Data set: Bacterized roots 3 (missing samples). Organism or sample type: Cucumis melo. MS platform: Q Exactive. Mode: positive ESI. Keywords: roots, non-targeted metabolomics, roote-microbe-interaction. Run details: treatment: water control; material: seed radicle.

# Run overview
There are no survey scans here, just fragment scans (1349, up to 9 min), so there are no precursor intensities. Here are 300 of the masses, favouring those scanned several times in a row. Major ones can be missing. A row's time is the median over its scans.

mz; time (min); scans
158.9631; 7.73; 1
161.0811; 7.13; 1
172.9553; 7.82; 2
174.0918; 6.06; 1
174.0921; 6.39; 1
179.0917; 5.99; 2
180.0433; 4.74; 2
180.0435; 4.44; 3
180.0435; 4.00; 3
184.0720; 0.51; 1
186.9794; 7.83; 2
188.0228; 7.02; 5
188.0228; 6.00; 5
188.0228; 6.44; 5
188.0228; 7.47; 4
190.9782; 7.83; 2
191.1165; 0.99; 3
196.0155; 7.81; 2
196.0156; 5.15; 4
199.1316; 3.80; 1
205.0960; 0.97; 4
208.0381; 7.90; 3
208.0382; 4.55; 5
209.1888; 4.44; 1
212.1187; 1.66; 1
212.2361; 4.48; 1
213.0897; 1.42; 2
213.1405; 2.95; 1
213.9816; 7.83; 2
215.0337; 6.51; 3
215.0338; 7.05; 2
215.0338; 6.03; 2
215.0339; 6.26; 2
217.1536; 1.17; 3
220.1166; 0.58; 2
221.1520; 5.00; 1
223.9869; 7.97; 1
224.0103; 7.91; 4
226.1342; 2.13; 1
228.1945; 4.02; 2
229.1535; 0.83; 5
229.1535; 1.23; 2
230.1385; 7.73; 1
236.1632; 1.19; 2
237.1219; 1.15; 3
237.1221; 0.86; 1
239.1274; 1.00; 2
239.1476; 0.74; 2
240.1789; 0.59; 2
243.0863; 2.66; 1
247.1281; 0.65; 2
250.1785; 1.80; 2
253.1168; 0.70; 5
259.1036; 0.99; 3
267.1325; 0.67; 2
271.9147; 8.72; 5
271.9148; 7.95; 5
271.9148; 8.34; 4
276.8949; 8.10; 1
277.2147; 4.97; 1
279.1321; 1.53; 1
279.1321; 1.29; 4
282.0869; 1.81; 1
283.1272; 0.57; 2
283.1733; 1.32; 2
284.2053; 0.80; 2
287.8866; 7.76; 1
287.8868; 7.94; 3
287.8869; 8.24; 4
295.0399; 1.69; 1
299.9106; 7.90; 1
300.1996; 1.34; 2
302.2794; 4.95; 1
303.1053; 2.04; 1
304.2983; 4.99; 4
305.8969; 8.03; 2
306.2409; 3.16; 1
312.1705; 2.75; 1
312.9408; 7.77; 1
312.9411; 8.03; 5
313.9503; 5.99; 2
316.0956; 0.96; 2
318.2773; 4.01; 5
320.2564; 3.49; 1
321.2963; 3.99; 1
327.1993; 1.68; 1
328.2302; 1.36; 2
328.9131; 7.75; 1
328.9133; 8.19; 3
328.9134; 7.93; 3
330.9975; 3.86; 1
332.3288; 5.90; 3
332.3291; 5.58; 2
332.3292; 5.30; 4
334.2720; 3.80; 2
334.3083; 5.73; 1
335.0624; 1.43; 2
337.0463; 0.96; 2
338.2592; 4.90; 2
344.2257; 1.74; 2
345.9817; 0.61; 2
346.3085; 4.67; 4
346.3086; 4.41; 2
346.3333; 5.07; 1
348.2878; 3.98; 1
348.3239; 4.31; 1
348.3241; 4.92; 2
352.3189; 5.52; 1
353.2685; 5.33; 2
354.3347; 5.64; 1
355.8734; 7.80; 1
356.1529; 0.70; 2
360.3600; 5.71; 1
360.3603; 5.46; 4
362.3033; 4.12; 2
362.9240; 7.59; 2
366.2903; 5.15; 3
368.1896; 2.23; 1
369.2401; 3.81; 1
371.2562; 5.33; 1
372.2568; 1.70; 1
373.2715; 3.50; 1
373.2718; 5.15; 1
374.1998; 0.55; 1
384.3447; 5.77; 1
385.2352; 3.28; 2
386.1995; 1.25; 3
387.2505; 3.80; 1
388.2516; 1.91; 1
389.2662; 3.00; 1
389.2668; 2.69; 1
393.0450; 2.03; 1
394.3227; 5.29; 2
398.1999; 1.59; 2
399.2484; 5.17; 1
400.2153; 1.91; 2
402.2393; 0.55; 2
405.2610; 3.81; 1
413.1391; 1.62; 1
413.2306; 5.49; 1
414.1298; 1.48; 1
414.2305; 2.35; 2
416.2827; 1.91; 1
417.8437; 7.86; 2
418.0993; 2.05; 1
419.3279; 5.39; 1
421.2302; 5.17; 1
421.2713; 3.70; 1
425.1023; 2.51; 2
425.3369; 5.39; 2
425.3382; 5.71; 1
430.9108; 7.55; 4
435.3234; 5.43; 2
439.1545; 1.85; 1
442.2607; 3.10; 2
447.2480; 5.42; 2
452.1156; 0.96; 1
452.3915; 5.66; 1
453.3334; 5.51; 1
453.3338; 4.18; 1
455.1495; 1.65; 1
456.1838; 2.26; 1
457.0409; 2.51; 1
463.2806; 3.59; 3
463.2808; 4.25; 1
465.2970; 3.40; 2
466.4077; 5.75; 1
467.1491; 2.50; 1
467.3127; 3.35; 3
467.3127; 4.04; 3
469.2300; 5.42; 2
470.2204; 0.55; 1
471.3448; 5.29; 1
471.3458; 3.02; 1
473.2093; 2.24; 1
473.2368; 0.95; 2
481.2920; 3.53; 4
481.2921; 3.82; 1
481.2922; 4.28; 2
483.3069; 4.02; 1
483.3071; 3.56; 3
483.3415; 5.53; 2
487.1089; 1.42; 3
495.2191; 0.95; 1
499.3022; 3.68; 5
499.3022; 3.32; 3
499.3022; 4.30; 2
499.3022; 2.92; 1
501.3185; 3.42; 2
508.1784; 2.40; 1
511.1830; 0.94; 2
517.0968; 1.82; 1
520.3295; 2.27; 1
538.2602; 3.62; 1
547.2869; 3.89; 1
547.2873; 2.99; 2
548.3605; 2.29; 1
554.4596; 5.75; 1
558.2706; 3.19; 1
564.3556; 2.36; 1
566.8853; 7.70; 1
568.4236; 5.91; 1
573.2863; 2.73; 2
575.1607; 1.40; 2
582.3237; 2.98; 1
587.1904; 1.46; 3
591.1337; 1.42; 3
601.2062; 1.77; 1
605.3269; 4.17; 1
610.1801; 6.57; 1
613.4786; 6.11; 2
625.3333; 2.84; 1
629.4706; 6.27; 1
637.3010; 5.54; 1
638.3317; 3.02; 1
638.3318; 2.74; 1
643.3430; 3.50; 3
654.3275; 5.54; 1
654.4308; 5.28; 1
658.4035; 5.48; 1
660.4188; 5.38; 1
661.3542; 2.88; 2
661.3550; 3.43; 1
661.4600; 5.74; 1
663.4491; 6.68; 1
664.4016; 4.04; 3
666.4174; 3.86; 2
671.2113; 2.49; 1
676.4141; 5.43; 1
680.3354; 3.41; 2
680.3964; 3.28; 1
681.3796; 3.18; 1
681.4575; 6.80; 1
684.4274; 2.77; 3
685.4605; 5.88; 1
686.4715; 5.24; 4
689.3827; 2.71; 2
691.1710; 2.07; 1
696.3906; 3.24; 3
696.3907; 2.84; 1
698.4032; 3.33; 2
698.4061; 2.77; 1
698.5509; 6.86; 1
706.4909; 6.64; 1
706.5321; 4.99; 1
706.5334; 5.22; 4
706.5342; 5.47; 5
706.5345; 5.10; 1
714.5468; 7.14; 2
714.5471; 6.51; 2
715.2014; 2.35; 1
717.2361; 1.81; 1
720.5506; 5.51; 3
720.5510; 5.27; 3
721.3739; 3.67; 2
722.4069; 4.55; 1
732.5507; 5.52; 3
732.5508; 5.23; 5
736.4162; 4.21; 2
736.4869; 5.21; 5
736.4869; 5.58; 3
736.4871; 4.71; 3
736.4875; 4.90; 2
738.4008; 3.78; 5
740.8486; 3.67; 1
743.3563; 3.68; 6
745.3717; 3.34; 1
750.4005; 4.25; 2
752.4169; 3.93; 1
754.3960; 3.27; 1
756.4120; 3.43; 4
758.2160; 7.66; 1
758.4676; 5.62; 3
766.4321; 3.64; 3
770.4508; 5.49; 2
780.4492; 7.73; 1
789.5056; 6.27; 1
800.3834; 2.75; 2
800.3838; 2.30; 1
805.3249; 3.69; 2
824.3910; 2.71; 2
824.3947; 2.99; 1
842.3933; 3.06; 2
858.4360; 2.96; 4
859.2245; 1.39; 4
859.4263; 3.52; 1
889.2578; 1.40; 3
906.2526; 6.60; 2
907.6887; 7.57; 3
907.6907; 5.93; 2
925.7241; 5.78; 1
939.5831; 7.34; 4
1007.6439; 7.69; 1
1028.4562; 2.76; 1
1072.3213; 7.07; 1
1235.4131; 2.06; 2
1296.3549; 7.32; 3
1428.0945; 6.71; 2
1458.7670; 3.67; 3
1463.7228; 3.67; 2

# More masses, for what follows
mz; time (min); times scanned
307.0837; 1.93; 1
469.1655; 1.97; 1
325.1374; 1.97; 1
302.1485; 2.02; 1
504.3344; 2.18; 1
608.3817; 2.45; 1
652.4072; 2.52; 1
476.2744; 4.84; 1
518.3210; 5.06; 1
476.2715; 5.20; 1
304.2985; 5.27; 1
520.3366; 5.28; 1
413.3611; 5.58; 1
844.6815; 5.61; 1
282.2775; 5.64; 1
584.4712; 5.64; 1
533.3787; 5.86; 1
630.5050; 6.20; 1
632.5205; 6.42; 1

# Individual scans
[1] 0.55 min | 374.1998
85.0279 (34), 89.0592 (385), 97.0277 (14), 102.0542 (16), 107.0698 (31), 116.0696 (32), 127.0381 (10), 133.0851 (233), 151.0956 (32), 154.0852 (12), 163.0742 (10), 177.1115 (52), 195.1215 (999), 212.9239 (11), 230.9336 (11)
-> Tentatively OCCOCCOCCOCCOC1OC(CO)C(O)C(O)C1O or a related isomer (C14H28O10, [M+NH4]+).
Annotated peaks: 89.0592 = C4H9O2+; 133.0851 = C6H13O3+; 177.1115 = C8H17O4+; 195.1215 = C8H19O5+

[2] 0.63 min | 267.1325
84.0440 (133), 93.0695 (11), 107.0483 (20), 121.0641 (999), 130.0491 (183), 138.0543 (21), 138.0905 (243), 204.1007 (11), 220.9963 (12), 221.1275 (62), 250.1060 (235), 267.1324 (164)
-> [M+H]+ of C13H18N2O4, probably gamma-glutamyltyramine, NC(CCC(=O)NCCc1ccc(O)cc1)C(=O)O. Likely class: Carboxylic acids and derivatives.
Annotated peaks: 84.0440 = C4H6NO+; 121.0641 = C8H9O+ (*CCc1ccc(O)cc1); 130.0491 = C5H8NO3+ (*C(=O)CCC(N)C(=O)O); 138.0905 = C8H12NO+ (*NCCc1ccc(O)cc1); 221.1275 = C12H17N2O2+; 250.1060 = C13H16NO4+; 267.1324 = C13H19N2O4+ precursor
Possible structures for C13H18N2O4 [M+H]+ (probability): gamma-glutamyltyramine, NC(CCC(=O)NCCc1ccc(O)cc1)C(=O)O (0.72); NC(=O)CCC(NCCc1ccc(O)cc1)C(=O)O (0.03); other (0.25)

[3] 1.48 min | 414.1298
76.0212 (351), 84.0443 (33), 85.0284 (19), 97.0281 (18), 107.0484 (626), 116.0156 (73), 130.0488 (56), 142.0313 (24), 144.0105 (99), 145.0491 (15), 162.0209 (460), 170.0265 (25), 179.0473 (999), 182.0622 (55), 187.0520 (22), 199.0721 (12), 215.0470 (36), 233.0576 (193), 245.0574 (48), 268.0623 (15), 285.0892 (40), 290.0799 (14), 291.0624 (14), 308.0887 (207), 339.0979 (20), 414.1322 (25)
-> Tentatively S-(4-Hydroxybenzyl)glutathione, NC(CCC(=O)NC(CSCc1ccc(O)cc1)C(=O)NCC(=O)O)C(=O)O or a related isomer (C17H23N3O7S, [M+H]+). Likely class: Carboxylic acids and derivatives. A better scan would help confirm this.
Annotated peaks: 76.0212 = C2H6NS+; 107.0484 = C7H7O+; 116.0156 = C4H6NOS+; 130.0488 = C5H8NO3+; 144.0105 = C5H6NO2S+; 162.0209 = C5H8NO3S+; 182.0622 = C9H12NOS+; 245.0574 = C9H13N2O4S+; 308.0887 = C10H18N3O6S+; 414.1322 = C17H24N3O7S+ precursor
Possible structures for C17H23N3O7S [M+H]+ (probability): S-(4-Hydroxybenzyl)glutathione, NC(CCC(=O)NC(CSCc1ccc(O)cc1)C(=O)NCC(=O)O)C(=O)O (0.13); NC(CCC(=O)NC(CSCc1ccccc1O)C(=O)NCC(=O)O)C(=O)O (0.03); other (0.84)

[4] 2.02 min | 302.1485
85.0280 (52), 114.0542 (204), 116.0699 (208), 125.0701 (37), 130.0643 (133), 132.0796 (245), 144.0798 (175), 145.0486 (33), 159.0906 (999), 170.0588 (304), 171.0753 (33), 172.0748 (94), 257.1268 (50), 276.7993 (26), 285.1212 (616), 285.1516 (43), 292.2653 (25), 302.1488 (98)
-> C16H19N3O3, [M+H]+: trp-pro or an isomer (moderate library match). NC(Cc1c[nH]c2ccccc12)C(=O)N1CCCC1C(=O)O.
Annotated peaks: 132.0796 = C9H10N+; 144.0798 = C10H10N+; 159.0906 = C10H11N2+; 170.0588 = C11H8NO+; 257.1268 = C15H17N2O2+; 285.1212 = C16H17N2O3+; 302.1488 = C16H20N3O3+ precursor

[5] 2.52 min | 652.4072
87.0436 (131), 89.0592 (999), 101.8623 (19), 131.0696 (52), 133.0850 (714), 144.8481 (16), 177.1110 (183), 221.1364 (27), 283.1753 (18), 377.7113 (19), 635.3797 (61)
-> Level 3: C28H58O15 | [M+NH4]+ | HO-PEG14-OH or isomer | OCCOCCOCCOCCOCCOCCOCCOCCOCCOCCOCCOCCOCCOCCO.
Annotated peaks: 87.0436 = C4H7O2+; 89.0592 = C4H9O2+; 131.0696 = C6H11O3+; 133.0850 = C6H13O3+; 177.1110 = C8H17O4+; 221.1364 = C10H21O5+

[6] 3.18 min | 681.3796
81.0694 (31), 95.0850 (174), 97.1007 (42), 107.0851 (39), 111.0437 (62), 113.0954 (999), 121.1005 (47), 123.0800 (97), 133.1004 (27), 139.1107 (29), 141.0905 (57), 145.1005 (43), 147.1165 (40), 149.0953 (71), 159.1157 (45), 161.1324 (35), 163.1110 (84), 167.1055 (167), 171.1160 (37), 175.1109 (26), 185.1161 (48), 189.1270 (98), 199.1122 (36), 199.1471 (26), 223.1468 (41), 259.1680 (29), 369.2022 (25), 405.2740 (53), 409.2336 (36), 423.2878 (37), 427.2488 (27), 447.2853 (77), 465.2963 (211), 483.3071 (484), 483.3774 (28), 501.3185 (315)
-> Tentatively CC(C)(O)CCC(=O)C(C)(O)C1C(O)CC2(C)C3CC=C4C(CC(OC5OC(CO)C(O)C(O)C5O)C(=O)C4(C)C)C3(C)C(=O)CC12C or a related isomer (C36H56O12, [M+H]+). Likely class: Steroids and steroid derivatives.
Annotated peaks: 95.0850 = C7H11+; 97.1007 = C7H13+; 111.0437 = C6H7O2+; 113.0954 = C7H13O+; 121.1005 = C9H13+; 123.0800 = C8H11O+; 141.0905 = C8H13O2+; 145.1005 = C11H13+; 147.1165 = C11H15+; 149.0953 = C10H13O+; 159.1157 = C12H15+; 163.1110 = C11H15O+; 167.1055 = C10H15O2+; 185.1161 = C10H17O3+; 189.1270 = C13H17O+; 223.1468 = C17H19+; 483.3071 = C30H43O5+; 501.3185 = C30H45O6+

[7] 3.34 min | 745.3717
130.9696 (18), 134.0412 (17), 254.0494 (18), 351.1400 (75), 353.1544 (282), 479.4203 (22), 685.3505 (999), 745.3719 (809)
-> Tentatively CC(=O)OC(C)(C)C=CC(=O)C(C)(O)C1C(O)CC2(C)C3CC=C4C(CC(OC5OC(CO)C(O)C(O)C5O)C(O)C4(C)C)C3(C)C(=O)CC12C or a related isomer (C38H58O13, [M+Na]+). Likely class: Steroids and steroid derivatives.
Annotated peaks: 353.1544 = C16H26NaO7+; 685.3505 = C36H54NaO11+; 745.3719 = C38H58NaO13+ precursor
Possible structures for C38H58O13 [M+Na]+ (probability): CC(=O)OC(C)(C)C=CC(=O)C(C)(O)C1C(O)CC2(C)C3CC=C4C(CC(OC5OC(CO)C(O)C(O)C5O)C(O)C4(C)C)C3(C)C(=O)CC12C (0.37); CC(=O)OC(C)(C)C=CC(=O)C(C)(O)C1C(O)CC2(C)C3CC=C4C(CC(O)C(OC5OC(CO)C(O)C(O)C5O)C4(C)C)C3(C)C(=O)CC12C (in silico) (0.04); other (0.59)

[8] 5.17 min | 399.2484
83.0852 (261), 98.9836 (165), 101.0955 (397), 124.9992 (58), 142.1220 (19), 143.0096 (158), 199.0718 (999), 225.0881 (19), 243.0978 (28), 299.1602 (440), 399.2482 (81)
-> Level 2: Tri(butoxyethyl)phosphate | C18H39O7P | [M+H]+ | O(CCOCCCC)P(=O)(OCCOCCCC)OCCOCCCC. Belongs to Organic acids and derivatives > Organic phosphoric acids and derivatives.
Annotated peaks: 83.0852 = C6H11+; 98.9836 = H4O4P+; 101.0955 = C6H13O+ (*CCOCCCC); 124.9992 = C2H6O4P+; 143.0096 = C2H8O5P+; 199.0718 = C6H16O5P+; 225.0881 = C8H18O5P+; 243.0978 = C8H20O6P+; 299.1602 = C12H28O6P+ (*OP(=O)(OCCOCCCC)OCCOCCCC); 399.2482 = C18H40O7P+ precursor

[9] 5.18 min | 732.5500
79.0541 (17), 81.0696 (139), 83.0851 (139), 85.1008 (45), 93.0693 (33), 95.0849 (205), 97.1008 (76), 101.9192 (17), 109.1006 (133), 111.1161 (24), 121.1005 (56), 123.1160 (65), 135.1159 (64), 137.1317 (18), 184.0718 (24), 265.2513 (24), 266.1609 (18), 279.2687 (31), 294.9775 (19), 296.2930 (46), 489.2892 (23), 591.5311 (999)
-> Lipid: PE 35:1 (C40H78NO8P, [M+H]+).
Annotated peaks: 81.0696 = C6H9+; 83.0851 = C6H11+; 85.1008 = C6H13+; 95.0849 = C7H11+; 97.1008 = C7H13+; 109.1006 = C8H13+; 121.1005 = C9H13+; 123.1160 = C9H15+; 135.1159 = C10H15+; 296.2930 = C19H38NO+; 591.5311 = C38H71O4+

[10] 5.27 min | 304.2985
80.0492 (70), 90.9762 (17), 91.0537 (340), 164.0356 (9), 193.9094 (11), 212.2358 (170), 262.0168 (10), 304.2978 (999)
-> [M]+ of C21H38N: Benzododecinium, CCCCCCCCCCCC[N+](C)(C)Cc1ccccc1, or an isomer much like it. Likely class: Benzene and substituted derivatives.
Annotated peaks: 80.0492 = C5H6N+; 91.0537 = C7H7+; 212.2358 = C14H30N+; 304.2978 = C21H38N+ precursor

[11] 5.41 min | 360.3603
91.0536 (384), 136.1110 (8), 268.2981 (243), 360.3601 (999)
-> [M]+ of C25H46N: Cetalkonium, CCCCCCCCCCCCCCCC[N+](C)(C)Cc1ccccc1, or an isomer much like it. Likely class: Benzene and substituted derivatives.
Annotated peaks: 91.0536 = C7H7+; 268.2981 = C18H38N+; 360.3601 = C25H46N+ precursor

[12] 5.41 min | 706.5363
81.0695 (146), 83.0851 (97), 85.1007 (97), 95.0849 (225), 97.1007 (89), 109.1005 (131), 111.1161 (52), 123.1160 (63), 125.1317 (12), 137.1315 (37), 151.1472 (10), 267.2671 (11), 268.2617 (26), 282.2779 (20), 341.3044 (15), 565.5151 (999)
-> [M+H]+ of PE 33:0, C38H76NO8P (rule-based lipid annotation).
Annotated peaks: 81.0695 = C6H9+; 83.0851 = C6H11+; 85.1007 = C6H13+; 95.0849 = C7H11+; 97.1007 = C7H13+; 109.1005 = C8H13+; 111.1161 = C8H15+; 123.1160 = C9H15+; 565.5151 = C36H69O4+

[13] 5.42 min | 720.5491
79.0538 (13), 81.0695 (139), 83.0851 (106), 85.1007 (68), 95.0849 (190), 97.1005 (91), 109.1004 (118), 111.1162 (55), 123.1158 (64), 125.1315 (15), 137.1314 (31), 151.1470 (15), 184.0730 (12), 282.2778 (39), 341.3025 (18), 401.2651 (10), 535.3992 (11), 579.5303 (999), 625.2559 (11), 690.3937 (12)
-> Fragments are those of a phosphatidylethanolamine. Mass fits PE 34:0, C39H78NO8P, as [M+H]+.
Annotated peaks: 81.0695 = C6H9+; 83.0851 = C6H11+; 85.1007 = C6H13+; 95.0849 = C7H11+; 97.1005 = C7H13+; 109.1004 = C8H13+; 111.1162 = C8H15+; 123.1158 = C9H15+; 579.5303 = C37H71O4+

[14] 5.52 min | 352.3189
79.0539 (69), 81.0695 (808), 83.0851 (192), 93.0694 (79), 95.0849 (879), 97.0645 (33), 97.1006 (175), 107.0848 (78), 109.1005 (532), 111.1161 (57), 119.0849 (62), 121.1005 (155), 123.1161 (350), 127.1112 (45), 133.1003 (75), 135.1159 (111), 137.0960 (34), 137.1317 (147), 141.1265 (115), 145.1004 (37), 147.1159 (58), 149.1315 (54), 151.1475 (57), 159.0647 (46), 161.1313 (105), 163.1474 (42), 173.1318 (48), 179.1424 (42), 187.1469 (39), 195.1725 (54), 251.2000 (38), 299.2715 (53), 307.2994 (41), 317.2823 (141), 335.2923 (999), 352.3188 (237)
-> A weak lead: FA 22:3, C22H38O2, [M+NH4]+.
Annotated peaks: 79.0539 = C6H7+; 81.0695 = C6H9+; 83.0851 = C6H11+; 93.0694 = C7H9+; 95.0849 = C7H11+; 97.1006 = C7H13+; 107.0848 = C8H11+; 109.1005 = C8H13+; 111.1161 = C8H15+; 119.0849 = C9H11+; 121.1005 = C9H13+; 123.1161 = C9H15+; 127.1112 = C8H15O+; 133.1003 = C10H13+; 135.1159 = C10H15+; 137.1317 = C10H17+; 141.1265 = C9H17O+; 147.1159 = C11H15+; 149.1315 = C11H17+; 151.1475 = C11H19+; 161.1313 = C12H17+; 163.1474 = C12H19+; 173.1318 = C13H17+; 179.1424 = C12H19O+; 195.1725 = C13H23O+; 299.2715 = C22H35+; 317.2823 = C22H37O+; 335.2923 = C22H39O2+; 352.3188 = C22H42NO2+ precursor

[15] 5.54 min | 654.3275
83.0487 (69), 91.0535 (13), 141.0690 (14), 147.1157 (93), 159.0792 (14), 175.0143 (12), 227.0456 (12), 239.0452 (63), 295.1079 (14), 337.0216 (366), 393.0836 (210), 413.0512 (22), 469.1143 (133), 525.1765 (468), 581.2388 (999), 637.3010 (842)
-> Tentatively CC(C)(C)c1ccc(OP2(=O)OCC3(CO2)COP(=O)(Oc2ccc(C(C)(C)C)cc2C(C)(C)C)OC3)c(C(C)(C)C)c1 (C33H50O8P2, [M+NH4]+). Likely class: Organic phosphoric acids and derivatives.
Annotated peaks: 83.0487 = C5H7O+; 147.1157 = C11H15+; 239.0452 = C11H12O4P+; 337.0216 = C11H15O8P2+; 393.0836 = C15H23O8P2+; 469.1143 = C21H27O8P2+; 525.1765 = C25H35O8P2+; 581.2388 = C29H43O8P2+; 637.3010 = C33H51O8P2+
Possible structures for C33H50O8P2 [M+NH4]+ (probability): CC(C)(C)c1ccc(OP2(=O)OCC3(CO2)COP(=O)(Oc2ccc(C(C)(C)C)cc2C(C)(C)C)OC3)c(C(C)(C)C)c1 (0.66); other (0.34)

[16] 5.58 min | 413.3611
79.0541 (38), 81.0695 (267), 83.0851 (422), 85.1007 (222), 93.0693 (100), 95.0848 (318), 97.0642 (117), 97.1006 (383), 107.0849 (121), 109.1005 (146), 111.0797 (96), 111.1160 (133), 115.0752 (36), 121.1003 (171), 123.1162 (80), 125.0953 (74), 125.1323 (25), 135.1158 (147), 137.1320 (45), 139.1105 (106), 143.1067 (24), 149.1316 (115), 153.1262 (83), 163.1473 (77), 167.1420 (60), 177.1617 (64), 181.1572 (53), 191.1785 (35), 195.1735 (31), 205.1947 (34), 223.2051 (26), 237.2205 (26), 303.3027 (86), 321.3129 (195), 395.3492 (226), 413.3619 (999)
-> Probably MG 22:1, C25H48O4, as [M+H]+.
Annotated peaks: 79.0541 = C6H7+; 81.0695 = C6H9+; 83.0851 = C6H11+; 85.1007 = C6H13+; 93.0693 = C7H9+; 95.0848 = C7H11+; 97.0642 = C6H9O+; 97.1006 = C7H13+; 107.0849 = C8H11+; 109.1005 = C8H13+; 111.0797 = C7H11O+; 111.1160 = C8H15+; 115.0752 = C6H11O2+; 121.1003 = C9H13+; 123.1162 = C9H15+; 125.0953 = C8H13O+; 125.1323 = C9H17+; 135.1158 = C10H15+; 137.1320 = C10H17+; 139.1105 = C9H15O+; 143.1067 = C8H15O2+; 149.1316 = C11H17+; 153.1262 = C10H17O+; 163.1473 = C12H19+; 167.1420 = C11H19O+; 177.1617 = C13H21+; 181.1572 = C12H21O+; 191.1785 = C14H23+; 195.1735 = C13H23O+; 205.1947 = C15H25+; 223.2051 = C15H27O+; 237.2205 = C16H29O+; 303.3027 = C22H39+; 321.3129 = C22H41O+; 395.3492 = C25H47O3+; 413.3619 = C25H49O4+ precursor

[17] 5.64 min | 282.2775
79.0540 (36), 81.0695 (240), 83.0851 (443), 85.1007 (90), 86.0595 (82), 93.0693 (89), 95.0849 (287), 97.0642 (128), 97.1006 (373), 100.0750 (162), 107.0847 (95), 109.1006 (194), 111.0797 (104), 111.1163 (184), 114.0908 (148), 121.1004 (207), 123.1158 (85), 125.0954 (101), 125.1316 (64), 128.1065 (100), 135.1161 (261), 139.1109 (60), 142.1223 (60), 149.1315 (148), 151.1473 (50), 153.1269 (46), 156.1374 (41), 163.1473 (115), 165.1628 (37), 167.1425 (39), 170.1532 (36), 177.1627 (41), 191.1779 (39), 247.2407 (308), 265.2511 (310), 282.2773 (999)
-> A weak lead: FA 18:1 amide, C18H35NO, [M+H]+.
Annotated peaks: 79.0540 = C6H7+; 81.0695 = C6H9+; 83.0851 = C6H11+; 85.1007 = C6H13+; 86.0595 = C4H8NO+; 93.0693 = C7H9+; 95.0849 = C7H11+; 97.0642 = C6H9O+; 97.1006 = C7H13+; 100.0750 = C5H10NO+; 107.0847 = C8H11+; 109.1006 = C8H13+; 111.0797 = C7H11O+; 111.1163 = C8H15+; 114.0908 = C6H12NO+; 121.1004 = C9H13+; 123.1158 = C9H15+; 125.0954 = C8H13O+; 125.1316 = C9H17+; 128.1065 = C7H14NO+; 135.1161 = C10H15+; 139.1109 = C9H15O+; 142.1223 = C8H16NO+; 149.1315 = C11H17+; 151.1473 = C11H19+; 153.1269 = C10H17O+; 156.1374 = C9H18NO+; 165.1628 = C12H21+; 167.1425 = C11H19O+; 170.1532 = C10H20NO+; 247.2407 = C18H31+; 265.2511 = C18H33O+; 282.2773 = C18H36NO+ precursor

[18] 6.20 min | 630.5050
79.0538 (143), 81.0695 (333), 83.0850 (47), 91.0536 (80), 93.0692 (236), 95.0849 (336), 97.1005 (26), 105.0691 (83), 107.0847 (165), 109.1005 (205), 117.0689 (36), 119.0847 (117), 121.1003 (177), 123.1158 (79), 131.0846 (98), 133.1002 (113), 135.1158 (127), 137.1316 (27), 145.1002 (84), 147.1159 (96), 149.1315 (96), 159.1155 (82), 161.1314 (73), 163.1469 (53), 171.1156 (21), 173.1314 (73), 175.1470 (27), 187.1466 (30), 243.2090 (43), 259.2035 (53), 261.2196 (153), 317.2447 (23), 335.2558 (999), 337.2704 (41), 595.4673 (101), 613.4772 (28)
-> DG 18:3_18:3, C39H64O5, [M+NH4]+; diacylglycerol by its class-specific fragments.
Annotated peaks: 79.0538 = C6H7+; 81.0695 = C6H9+; 83.0850 = C6H11+; 91.0536 = C7H7+; 93.0692 = C7H9+; 95.0849 = C7H11+; 105.0691 = C8H9+; 107.0847 = C8H11+; 109.1005 = C8H13+; 119.0847 = C9H11+; 121.1003 = C9H13+; 123.1158 = C9H15+; 131.0846 = C10H11+; 133.1002 = C10H13+; 135.1158 = C10H15+; 145.1002 = C11H13+; 147.1159 = C11H15+; 149.1315 = C11H17+; 159.1155 = C12H15+; 161.1314 = C12H17+; 163.1469 = C12H19+; 173.1314 = C13H17+; 243.2090 = C18H27+; 259.2035 = C18H27O+; 261.2196 = C18H29O+; 335.2558 = C21H35O3+; 337.2704 = C21H37O3+; 595.4673 = C39H63O4+

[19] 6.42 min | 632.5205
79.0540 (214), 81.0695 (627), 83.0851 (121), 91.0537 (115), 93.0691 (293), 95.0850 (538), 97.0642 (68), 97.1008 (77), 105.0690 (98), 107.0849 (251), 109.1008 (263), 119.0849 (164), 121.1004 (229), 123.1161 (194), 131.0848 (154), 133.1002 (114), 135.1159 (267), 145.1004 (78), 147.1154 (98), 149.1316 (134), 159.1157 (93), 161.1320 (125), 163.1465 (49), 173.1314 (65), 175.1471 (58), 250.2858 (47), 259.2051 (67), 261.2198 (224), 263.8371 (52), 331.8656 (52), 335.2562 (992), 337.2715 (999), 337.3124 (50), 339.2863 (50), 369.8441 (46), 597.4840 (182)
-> diacylglycerol; DG 18:2_18:3; C39H66O5; [M+NH4]+.
Annotated peaks: 79.0540 = C6H7+; 81.0695 = C6H9+; 83.0851 = C6H11+; 91.0537 = C7H7+; 93.0691 = C7H9+; 95.0850 = C7H11+; 97.0642 = C6H9O+; 97.1008 = C7H13+; 105.0690 = C8H9+; 107.0849 = C8H11+; 109.1008 = C8H13+; 119.0849 = C9H11+; 121.1004 = C9H13+; 123.1161 = C9H15+; 131.0848 = C10H11+; 133.1002 = C10H13+; 135.1159 = C10H15+; 145.1004 = C11H13+; 147.1154 = C11H15+; 149.1316 = C11H17+; 159.1157 = C12H15+; 161.1320 = C12H17+; 163.1465 = C12H19+; 173.1314 = C13H17+; 175.1471 = C13H19+; 259.2051 = C18H27O+; 261.2198 = C18H29O+; 335.2562 = C21H35O3+; 337.2715 = C21H37O3+; 339.2863 = C21H39O3+; 597.4840 = C39H65O4+

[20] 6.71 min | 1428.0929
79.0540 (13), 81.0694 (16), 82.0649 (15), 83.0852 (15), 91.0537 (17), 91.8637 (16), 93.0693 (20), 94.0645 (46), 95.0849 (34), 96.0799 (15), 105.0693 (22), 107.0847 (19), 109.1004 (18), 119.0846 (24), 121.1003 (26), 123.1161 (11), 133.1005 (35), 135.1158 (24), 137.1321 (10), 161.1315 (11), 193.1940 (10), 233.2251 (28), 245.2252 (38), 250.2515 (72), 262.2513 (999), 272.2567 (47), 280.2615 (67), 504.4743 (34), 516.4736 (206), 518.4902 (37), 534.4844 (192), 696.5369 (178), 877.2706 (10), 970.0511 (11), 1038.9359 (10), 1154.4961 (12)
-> A weak lead: HexCer 34:2;O3, C40H75NO9, [2M+H]+. Another ion of the same compound would help confirm this.
Annotated peaks: 94.0645 = C6H8N+; 250.2515 = C17H32N+; 262.2513 = C18H32N+; 272.2567 = C16H34NO2+; 280.2615 = C18H34NO+; 516.4736 = C34H62NO2+

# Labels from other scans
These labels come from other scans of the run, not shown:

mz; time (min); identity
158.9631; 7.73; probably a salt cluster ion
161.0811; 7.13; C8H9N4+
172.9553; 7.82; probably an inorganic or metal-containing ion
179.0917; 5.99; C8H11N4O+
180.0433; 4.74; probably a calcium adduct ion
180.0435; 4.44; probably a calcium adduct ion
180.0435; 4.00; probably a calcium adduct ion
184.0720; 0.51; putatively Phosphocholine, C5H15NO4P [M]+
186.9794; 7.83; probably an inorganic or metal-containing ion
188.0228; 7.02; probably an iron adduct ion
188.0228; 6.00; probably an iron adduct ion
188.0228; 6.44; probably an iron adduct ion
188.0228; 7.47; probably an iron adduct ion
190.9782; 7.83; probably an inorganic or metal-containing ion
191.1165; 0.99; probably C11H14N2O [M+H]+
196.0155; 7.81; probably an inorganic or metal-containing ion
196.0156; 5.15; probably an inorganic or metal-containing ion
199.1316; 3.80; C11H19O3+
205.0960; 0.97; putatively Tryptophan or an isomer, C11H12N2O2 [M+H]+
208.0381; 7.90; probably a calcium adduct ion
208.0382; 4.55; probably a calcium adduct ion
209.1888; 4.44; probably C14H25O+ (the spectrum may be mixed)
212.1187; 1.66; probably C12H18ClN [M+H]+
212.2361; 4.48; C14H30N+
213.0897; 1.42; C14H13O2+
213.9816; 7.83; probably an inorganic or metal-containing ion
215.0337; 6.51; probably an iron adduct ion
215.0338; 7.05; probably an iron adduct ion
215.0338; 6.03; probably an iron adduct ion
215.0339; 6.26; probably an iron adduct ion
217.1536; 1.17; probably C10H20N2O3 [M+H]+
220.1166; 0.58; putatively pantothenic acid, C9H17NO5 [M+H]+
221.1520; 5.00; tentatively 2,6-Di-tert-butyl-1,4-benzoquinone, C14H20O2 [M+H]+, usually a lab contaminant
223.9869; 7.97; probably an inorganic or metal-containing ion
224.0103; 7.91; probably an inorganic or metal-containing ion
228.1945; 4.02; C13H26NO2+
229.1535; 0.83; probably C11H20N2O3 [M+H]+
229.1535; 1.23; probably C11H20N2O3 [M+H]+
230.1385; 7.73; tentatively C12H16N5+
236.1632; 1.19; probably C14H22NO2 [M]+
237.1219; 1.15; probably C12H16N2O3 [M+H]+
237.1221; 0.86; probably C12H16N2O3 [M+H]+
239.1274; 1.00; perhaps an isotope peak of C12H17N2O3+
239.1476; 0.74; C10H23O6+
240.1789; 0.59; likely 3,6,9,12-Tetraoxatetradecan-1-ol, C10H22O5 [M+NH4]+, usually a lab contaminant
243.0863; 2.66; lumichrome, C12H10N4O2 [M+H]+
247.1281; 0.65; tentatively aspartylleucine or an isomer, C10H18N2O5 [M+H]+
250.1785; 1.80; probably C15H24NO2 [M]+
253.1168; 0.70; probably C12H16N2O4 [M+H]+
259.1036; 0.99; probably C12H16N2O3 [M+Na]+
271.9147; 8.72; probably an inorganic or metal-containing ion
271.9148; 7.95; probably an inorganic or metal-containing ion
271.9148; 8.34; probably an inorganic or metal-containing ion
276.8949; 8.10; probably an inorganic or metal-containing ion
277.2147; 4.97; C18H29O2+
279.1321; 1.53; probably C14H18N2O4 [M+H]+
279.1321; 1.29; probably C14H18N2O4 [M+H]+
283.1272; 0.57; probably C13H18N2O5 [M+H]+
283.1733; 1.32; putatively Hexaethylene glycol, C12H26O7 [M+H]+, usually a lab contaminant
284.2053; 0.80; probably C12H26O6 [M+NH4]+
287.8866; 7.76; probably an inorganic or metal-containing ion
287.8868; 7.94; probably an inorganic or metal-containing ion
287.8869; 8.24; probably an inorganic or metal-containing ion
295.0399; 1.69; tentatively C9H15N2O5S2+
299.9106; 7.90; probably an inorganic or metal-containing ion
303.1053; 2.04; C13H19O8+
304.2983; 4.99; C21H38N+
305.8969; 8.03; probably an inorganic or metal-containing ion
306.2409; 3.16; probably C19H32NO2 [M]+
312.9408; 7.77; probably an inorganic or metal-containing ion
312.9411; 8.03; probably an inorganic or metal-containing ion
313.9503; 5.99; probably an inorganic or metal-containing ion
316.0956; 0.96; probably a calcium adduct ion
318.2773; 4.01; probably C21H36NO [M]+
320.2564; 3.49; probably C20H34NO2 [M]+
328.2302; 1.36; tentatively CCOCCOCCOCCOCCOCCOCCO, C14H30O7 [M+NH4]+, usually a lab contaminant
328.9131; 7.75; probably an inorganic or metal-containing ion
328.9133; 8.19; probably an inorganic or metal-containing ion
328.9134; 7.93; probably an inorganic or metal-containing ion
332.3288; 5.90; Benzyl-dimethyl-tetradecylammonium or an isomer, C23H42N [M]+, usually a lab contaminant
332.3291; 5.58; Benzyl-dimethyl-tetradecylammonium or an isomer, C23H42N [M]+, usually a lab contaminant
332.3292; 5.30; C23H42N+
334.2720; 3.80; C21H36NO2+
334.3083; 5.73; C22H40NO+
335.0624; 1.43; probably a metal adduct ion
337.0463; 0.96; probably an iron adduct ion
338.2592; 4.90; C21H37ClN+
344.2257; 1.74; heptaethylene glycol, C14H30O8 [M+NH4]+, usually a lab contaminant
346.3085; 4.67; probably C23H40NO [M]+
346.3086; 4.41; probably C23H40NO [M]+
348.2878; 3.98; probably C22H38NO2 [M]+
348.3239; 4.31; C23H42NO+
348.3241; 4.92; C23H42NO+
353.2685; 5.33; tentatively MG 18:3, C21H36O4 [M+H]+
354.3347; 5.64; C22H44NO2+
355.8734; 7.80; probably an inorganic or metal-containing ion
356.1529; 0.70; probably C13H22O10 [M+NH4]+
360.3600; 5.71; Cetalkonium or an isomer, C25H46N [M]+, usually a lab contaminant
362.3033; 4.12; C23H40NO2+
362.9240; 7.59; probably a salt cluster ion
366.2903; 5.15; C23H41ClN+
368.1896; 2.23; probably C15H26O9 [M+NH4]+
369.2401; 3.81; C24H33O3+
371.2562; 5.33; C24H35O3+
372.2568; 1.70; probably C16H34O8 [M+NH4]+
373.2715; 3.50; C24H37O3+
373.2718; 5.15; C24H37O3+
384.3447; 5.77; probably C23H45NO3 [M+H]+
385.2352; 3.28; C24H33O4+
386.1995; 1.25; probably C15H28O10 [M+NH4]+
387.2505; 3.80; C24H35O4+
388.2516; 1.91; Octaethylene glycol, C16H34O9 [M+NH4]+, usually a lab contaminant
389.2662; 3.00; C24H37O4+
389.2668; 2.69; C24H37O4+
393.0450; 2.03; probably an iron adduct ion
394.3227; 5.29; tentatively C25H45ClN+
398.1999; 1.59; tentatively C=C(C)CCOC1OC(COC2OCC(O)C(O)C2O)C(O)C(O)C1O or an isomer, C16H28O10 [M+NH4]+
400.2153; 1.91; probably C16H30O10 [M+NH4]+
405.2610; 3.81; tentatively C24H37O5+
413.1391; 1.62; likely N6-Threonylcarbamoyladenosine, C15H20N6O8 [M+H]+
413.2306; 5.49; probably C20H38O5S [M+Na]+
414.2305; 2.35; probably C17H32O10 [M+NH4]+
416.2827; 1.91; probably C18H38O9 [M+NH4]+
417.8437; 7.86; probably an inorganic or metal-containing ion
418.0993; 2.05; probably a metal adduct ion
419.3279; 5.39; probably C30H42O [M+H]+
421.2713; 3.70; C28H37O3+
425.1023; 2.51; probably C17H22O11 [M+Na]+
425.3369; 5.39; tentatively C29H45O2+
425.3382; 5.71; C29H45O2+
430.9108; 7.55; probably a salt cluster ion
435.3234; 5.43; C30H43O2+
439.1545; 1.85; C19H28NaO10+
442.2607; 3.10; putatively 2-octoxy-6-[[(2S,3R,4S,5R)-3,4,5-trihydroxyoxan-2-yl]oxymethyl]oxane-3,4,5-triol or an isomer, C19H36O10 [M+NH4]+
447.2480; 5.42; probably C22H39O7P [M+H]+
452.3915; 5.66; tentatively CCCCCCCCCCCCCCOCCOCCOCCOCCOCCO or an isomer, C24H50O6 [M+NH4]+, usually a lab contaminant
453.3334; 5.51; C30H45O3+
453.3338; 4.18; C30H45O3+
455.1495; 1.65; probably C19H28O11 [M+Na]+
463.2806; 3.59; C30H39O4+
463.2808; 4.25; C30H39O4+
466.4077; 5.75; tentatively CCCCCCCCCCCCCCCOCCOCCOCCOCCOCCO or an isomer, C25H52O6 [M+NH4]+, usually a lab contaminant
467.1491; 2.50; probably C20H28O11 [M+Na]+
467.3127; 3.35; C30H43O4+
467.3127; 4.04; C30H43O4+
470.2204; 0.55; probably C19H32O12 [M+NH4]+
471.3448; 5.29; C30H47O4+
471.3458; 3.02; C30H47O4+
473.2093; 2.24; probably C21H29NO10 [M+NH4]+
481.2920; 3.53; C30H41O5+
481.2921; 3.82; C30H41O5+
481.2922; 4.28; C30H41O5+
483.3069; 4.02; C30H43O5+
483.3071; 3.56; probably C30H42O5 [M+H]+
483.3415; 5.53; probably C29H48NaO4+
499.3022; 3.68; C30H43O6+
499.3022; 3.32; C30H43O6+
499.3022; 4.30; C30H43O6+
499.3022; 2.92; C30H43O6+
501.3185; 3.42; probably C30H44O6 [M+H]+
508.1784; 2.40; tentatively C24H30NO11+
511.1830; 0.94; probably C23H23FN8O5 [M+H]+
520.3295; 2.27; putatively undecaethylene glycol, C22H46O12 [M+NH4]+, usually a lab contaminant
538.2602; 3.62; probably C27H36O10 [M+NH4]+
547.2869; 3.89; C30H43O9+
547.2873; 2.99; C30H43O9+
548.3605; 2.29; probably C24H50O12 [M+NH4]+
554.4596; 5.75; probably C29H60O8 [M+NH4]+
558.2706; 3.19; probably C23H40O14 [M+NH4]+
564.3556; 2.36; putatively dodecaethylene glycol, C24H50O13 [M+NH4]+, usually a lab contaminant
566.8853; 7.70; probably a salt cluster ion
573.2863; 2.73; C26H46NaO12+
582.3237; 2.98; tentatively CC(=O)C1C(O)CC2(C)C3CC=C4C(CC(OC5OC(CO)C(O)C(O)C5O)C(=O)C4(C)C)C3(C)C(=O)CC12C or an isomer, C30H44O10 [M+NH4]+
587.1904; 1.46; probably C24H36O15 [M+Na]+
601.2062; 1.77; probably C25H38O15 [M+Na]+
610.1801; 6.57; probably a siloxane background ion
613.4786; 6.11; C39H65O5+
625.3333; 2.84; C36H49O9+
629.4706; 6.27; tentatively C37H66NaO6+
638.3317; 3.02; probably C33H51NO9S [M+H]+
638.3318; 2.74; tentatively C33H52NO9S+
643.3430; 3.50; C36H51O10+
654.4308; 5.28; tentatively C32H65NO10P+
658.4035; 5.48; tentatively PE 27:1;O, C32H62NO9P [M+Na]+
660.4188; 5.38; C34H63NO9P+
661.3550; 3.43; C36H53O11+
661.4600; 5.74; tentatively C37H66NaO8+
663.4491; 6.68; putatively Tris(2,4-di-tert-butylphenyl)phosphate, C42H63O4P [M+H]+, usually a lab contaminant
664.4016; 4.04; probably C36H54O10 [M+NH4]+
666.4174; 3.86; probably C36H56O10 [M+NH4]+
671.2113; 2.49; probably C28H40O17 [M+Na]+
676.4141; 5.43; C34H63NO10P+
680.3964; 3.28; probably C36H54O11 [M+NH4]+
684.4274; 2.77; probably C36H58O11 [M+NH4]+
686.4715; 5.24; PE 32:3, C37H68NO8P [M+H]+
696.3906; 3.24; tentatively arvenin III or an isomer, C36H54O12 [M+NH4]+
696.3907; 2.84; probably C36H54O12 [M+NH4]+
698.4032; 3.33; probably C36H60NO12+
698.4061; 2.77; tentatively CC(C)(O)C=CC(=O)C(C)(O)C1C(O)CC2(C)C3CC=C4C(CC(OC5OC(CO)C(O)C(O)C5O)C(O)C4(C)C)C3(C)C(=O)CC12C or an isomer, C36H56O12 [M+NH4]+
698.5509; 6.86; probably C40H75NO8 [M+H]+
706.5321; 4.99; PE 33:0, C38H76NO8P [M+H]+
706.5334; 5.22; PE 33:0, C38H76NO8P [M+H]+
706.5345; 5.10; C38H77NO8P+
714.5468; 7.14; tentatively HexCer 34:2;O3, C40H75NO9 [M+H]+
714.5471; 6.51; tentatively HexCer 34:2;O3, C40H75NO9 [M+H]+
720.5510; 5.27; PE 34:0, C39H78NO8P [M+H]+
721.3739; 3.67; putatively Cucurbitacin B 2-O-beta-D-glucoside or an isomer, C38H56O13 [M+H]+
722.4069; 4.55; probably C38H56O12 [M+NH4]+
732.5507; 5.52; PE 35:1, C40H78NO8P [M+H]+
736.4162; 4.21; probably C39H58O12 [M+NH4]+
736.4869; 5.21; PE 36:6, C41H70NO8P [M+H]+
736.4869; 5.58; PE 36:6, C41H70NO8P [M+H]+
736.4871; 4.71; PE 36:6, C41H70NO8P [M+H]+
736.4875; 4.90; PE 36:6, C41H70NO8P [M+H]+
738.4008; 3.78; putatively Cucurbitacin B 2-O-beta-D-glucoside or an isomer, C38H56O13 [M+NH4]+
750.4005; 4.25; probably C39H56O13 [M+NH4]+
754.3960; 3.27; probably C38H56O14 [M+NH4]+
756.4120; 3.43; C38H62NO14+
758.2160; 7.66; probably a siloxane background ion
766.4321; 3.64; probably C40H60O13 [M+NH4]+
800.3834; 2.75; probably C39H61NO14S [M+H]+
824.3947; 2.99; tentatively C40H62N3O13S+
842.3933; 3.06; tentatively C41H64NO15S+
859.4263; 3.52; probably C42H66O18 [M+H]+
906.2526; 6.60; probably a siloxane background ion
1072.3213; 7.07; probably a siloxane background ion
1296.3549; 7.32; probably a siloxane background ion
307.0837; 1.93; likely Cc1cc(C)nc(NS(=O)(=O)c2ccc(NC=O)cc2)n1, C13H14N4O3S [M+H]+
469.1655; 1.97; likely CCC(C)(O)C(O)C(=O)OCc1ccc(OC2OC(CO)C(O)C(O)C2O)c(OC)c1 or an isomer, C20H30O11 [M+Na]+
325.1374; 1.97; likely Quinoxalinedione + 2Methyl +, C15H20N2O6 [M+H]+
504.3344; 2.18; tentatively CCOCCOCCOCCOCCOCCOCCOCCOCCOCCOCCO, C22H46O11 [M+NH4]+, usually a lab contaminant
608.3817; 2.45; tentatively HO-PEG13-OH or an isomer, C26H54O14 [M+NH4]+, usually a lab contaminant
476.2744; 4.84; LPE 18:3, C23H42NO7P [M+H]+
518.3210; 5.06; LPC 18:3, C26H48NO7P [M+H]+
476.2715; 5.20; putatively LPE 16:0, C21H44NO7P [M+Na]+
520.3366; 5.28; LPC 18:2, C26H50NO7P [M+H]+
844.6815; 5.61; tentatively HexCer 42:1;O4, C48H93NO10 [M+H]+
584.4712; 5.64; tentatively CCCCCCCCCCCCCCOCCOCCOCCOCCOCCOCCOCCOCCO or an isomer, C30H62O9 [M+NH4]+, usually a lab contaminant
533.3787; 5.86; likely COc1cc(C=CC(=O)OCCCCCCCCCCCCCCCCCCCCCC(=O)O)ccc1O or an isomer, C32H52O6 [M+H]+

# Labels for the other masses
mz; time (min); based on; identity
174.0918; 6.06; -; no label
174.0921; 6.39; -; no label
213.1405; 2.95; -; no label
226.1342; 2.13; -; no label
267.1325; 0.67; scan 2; likely gamma-glutamyltyramine, C13H18N2O4 [M+H]+
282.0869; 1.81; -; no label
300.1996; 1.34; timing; probably [M+NH4]+ of the molecule that gives 283.1733 (putatively Hexaethylene glycol), usually a lab contaminant
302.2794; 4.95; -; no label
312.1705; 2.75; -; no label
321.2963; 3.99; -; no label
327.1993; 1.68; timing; probably [M+H]+ of the molecule that gives 344.2257 (heptaethylene glycol), usually a lab contaminant
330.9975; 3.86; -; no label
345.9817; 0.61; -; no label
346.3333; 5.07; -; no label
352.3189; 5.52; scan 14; tentatively FA 22:3, C22H38O2 [M+NH4]+
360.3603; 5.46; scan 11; Cetalkonium or an isomer, C25H46N [M]+, usually a lab contaminant
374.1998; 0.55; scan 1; tentatively OCCOCCOCCOCCOC1OC(CO)C(O)C(O)C1O or an isomer, C14H28O10 [M+NH4]+, usually a lab contaminant
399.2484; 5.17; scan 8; putatively Tri(butoxyethyl)phosphate, C18H39O7P [M+H]+, usually a lab contaminant
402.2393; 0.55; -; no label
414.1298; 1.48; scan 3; tentatively S-(4-Hydroxybenzyl)glutathione or an isomer, C17H23N3O7S [M+H]+
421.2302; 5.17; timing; probably [M+Na]+ of the molecule that gives 399.2484 (putatively Tri(butoxyethyl)phosphate), usually a lab contaminant
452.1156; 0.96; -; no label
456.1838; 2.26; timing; probably [M+H]+ of the molecule that gives 473.2093 (C21H29NO10)
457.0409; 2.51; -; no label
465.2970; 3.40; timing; probably [M+H-2H2O]+ of the molecule that gives 501.3185 (C30H44O6)
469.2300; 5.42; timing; probably [M+Na]+ of the molecule that gives 447.2480 (C22H39O7P)
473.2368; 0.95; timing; probably [2M+H]+ of the molecule that gives 259.1036 (C12H16N2O3)
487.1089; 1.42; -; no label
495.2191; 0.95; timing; probably [2M+Na]+ of the molecule that gives 259.1036 (C12H16N2O3)
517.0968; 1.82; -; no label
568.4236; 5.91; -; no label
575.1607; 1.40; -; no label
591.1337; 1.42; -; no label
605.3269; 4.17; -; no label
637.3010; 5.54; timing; probably [M+H]+ of the molecule that gives 654.3275 (C33H50O8P2), usually a lab contaminant
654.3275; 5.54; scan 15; tentatively CC(C)(C)c1ccc(OP2(=O)OCC3(CO2)COP(=O)(Oc2ccc(C(C)(C)C)cc2C(C)(C)C)OC3)c(C(C)(C)C)c1, C33H50O8P2 [M+NH4]+, usually a lab contaminant
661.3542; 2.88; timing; probably [M+H-H2O]+ of the molecule that gives 696.3907 (C36H54O12)
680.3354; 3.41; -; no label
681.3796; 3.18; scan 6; tentatively CC(C)(O)CCC(=O)C(C)(O)C1C(O)CC2(C)C3CC=C4C(CC(OC5OC(CO)C(O)C(O)C5O)C(=O)C4(C)C)C3(C)C(=O)CC12C or an isomer, C36H56O12 [M+H]+
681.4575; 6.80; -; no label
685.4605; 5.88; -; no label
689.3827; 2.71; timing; probably [M+Na]+ of the molecule that gives 684.4274 (C36H58O11)
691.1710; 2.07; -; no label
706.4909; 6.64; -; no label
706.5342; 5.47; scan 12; PE 33:0, C38H76NO8P [M+H]+
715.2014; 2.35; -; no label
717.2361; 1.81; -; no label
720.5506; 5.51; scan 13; PE 34:0, C39H78NO8P [M+H]+
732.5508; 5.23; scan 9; PE 35:1, C40H78NO8P [M+H]+
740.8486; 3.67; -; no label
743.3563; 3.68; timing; probably [M+Na]+ of the molecule that gives 721.3739 (putatively Cucurbitacin B 2-O-beta-D-glucoside or an isomer)
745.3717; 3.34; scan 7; tentatively CC(=O)OC(C)(C)C=CC(=O)C(C)(O)C1C(O)CC2(C)C3CC=C4C(CC(OC5OC(CO)C(O)C(O)C5O)C(O)C4(C)C)C3(C)C(=O)CC12C or an isomer, C38H58O13 [M+Na]+
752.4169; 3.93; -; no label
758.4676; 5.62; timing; probably [M+Na]+ of the molecule that gives 736.4869 (PE 36:6)
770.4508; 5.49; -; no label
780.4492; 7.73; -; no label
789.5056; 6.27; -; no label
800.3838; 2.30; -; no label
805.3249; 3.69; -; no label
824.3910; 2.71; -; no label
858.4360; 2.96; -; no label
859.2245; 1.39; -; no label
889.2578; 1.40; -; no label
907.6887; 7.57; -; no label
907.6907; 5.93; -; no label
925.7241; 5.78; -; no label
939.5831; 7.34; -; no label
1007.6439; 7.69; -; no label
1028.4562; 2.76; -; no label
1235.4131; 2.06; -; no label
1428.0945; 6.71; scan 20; tentatively HexCer 34:2;O3, C40H75NO9 [2M+H]+
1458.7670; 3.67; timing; probably [2M+NH4]+ of the molecule that gives 721.3739 (putatively Cucurbitacin B 2-O-beta-D-glucoside or an isomer)
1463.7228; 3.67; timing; probably [2M+Na]+ of the molecule that gives 721.3739 (putatively Cucurbitacin B 2-O-beta-D-glucoside or an isomer)
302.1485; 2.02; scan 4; tentatively trp-pro or an isomer, C16H19N3O3 [M+H]+
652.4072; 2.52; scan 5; tentatively HO-PEG14-OH or an isomer, C28H58O15 [M+NH4]+, usually a lab contaminant
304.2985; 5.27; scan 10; Benzododecinium or an isomer, C21H38N [M]+, usually a lab contaminant
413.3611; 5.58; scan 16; likely MG 22:1, C25H48O4 [M+H]+
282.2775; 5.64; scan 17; tentatively FA 18:1 amide, C18H35NO [M+H]+, usually a lab contaminant
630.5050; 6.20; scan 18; DG 18:3_18:3, C39H64O5 [M+NH4]+
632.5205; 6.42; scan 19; DG 18:2_18:3, C39H66O5 [M+NH4]+

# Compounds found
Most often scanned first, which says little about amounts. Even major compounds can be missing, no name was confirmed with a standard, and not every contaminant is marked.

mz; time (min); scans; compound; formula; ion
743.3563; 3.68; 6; putatively Cucurbitacin B 2-O-beta-D-glucoside or an isomer; C38H56O13; probably [M+Na]+
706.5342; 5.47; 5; PE 33:0; C38H76NO8P; [M+H]+
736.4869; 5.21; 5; PE 36:6; C41H70NO8P; [M+H]+
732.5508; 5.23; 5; PE 35:1; C40H78NO8P; [M+H]+
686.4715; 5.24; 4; PE 32:3; C37H68NO8P; [M+H]+
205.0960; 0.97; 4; putatively Tryptophan or an isomer; C11H12N2O2; [M+H]+
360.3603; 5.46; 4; Cetalkonium or an isomer, usually a lab contaminant; C25H46N; [M]+
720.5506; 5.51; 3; PE 34:0; C39H78NO8P; [M+H]+
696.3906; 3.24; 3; tentatively arvenin III or an isomer; C36H54O12; [M+NH4]+
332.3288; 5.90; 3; Benzyl-dimethyl-tetradecylammonium or an isomer, usually a lab contaminant; C23H42N; [M]+
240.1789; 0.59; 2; likely 3,6,9,12-Tetraoxatetradecan-1-ol, usually a lab contaminant; C10H22O5; [M+NH4]+
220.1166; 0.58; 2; putatively pantothenic acid; C9H17NO5; [M+H]+
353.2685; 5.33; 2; tentatively MG 18:3; C21H36O4; [M+H]+
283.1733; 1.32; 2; putatively Hexaethylene glycol, usually a lab contaminant; C12H26O7; [M+H]+
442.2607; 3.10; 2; putatively 2-octoxy-6-[[(2S,3R,4S,5R)-3,4,5-trihydroxyoxan-2-yl]oxymethyl]oxane-3,4,5-triol or an isomer; C19H36O10; [M+NH4]+
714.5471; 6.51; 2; tentatively HexCer 34:2;O3; C40H75NO9; [M+H]+
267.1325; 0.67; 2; likely gamma-glutamyltyramine; C13H18N2O4; [M+H]+
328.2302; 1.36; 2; tentatively CCOCCOCCOCCOCCOCCOCCO, usually a lab contaminant; C14H30O7; [M+NH4]+
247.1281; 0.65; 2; tentatively aspartylleucine or an isomer; C10H18N2O5; [M+H]+
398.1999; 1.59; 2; tentatively C=C(C)CCOC1OC(COC2OCC(O)C(O)C2O)C(O)C(O)C1O or an isomer; C16H28O10; [M+NH4]+
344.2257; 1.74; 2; heptaethylene glycol, usually a lab contaminant; C14H30O8; [M+NH4]+
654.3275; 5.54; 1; tentatively CC(C)(C)c1ccc(OP2(=O)OCC3(CO2)COP(=O)(Oc2ccc(C(C)(C)C)cc2C(C)(C)C)OC3)c(C(C)(C)C)c1, usually a lab contaminant; C33H50O8P2; [M+NH4]+
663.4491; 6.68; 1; putatively Tris(2,4-di-tert-butylphenyl)phosphate, usually a lab contaminant; C42H63O4P; [M+H]+
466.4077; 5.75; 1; tentatively CCCCCCCCCCCCCCCOCCOCCOCCOCCOCCO or an isomer, usually a lab contaminant; C25H52O6; [M+NH4]+
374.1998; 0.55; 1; tentatively OCCOCCOCCOCCOC1OC(CO)C(O)C(O)C1O or an isomer, usually a lab contaminant; C14H28O10; [M+NH4]+
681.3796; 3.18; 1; tentatively CC(C)(O)CCC(=O)C(C)(O)C1C(O)CC2(C)C3CC=C4C(CC(OC5OC(CO)C(O)C(O)C5O)C(=O)C4(C)C)C3(C)C(=O)CC12C or an isomer; C36H56O12; [M+H]+
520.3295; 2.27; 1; putatively undecaethylene glycol, usually a lab contaminant; C22H46O12; [M+NH4]+
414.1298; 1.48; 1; tentatively S-(4-Hydroxybenzyl)glutathione or an isomer; C17H23N3O7S; [M+H]+
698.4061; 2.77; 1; tentatively CC(C)(O)C=CC(=O)C(C)(O)C1C(O)CC2(C)C3CC=C4C(CC(OC5OC(CO)C(O)C(O)C5O)C(O)C4(C)C)C3(C)C(=O)CC12C or an isomer; C36H56O12; [M+NH4]+
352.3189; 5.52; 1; tentatively FA 22:3; C22H38O2; [M+NH4]+
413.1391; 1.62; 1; likely N6-Threonylcarbamoyladenosine; C15H20N6O8; [M+H]+
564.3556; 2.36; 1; putatively dodecaethylene glycol, usually a lab contaminant; C24H50O13; [M+NH4]+
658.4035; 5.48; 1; tentatively PE 27:1;O; C32H62NO9P; [M+Na]+
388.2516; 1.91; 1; Octaethylene glycol, usually a lab contaminant; C16H34O9; [M+NH4]+
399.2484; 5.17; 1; putatively Tri(butoxyethyl)phosphate, usually a lab contaminant; C18H39O7P; [M+H]+
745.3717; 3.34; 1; tentatively CC(=O)OC(C)(C)C=CC(=O)C(C)(O)C1C(O)CC2(C)C3CC=C4C(CC(OC5OC(CO)C(O)C(O)C5O)C(O)C4(C)C)C3(C)C(=O)CC12C or an isomer; C38H58O13; [M+Na]+
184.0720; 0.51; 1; putatively Phosphocholine; C5H15NO4P; [M]+
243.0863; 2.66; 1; lumichrome; C12H10N4O2; [M+H]+
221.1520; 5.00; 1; tentatively 2,6-Di-tert-butyl-1,4-benzoquinone, usually a lab contaminant; C14H20O2; [M+H]+
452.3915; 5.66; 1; tentatively CCCCCCCCCCCCCCOCCOCCOCCOCCOCCO or an isomer, usually a lab contaminant; C24H50O6; [M+NH4]+
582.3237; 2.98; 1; tentatively CC(=O)C1C(O)CC2(C)C3CC=C4C(CC(OC5OC(CO)C(O)C(O)C5O)C(=O)C4(C)C)C3(C)C(=O)CC12C or an isomer; C30H44O10; [M+NH4]+
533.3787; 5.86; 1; likely COc1cc(C=CC(=O)OCCCCCCCCCCCCCCCCCCCCCC(=O)O)ccc1O or an isomer; C32H52O6; [M+H]+
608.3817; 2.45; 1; tentatively HO-PEG13-OH or an isomer, usually a lab contaminant; C26H54O14; [M+NH4]+
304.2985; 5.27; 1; Benzododecinium or an isomer, usually a lab contaminant; C21H38N; [M]+
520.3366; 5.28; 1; LPC 18:2; C26H50NO7P; [M+H]+
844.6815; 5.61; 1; tentatively HexCer 42:1;O4; C48H93NO10; [M+H]+
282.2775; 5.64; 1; tentatively FA 18:1 amide, usually a lab contaminant; C18H35NO; [M+H]+
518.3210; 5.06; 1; LPC 18:3; C26H48NO7P; [M+H]+
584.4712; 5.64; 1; tentatively CCCCCCCCCCCCCCOCCOCCOCCOCCOCCOCCOCCOCCO or an isomer, usually a lab contaminant; C30H62O9; [M+NH4]+
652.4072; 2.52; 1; tentatively HO-PEG14-OH or an isomer, usually a lab contaminant; C28H58O15; [M+NH4]+
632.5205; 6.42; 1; DG 18:2_18:3; C39H66O5; [M+NH4]+
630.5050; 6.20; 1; DG 18:3_18:3; C39H64O5; [M+NH4]+
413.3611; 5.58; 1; likely MG 22:1; C25H48O4; [M+H]+
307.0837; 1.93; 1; likely Cc1cc(C)nc(NS(=O)(=O)c2ccc(NC=O)cc2)n1; C13H14N4O3S; [M+H]+
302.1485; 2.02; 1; tentatively trp-pro or an isomer; C16H19N3O3; [M+H]+
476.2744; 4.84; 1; LPE 18:3; C23H42NO7P; [M+H]+
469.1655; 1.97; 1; likely CCC(C)(O)C(O)C(=O)OCc1ccc(OC2OC(CO)C(O)C(O)C2O)c(OC)c1 or an isomer; C20H30O11; [M+Na]+
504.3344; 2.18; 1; tentatively CCOCCOCCOCCOCCOCCOCCOCCOCCOCCOCCO, usually a lab contaminant; C22H46O11; [M+NH4]+
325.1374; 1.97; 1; likely Quinoxalinedione + 2Methyl +; C15H20N2O6; [M+H]+
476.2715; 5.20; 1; putatively LPE 16:0; C21H44NO7P; [M+Na]+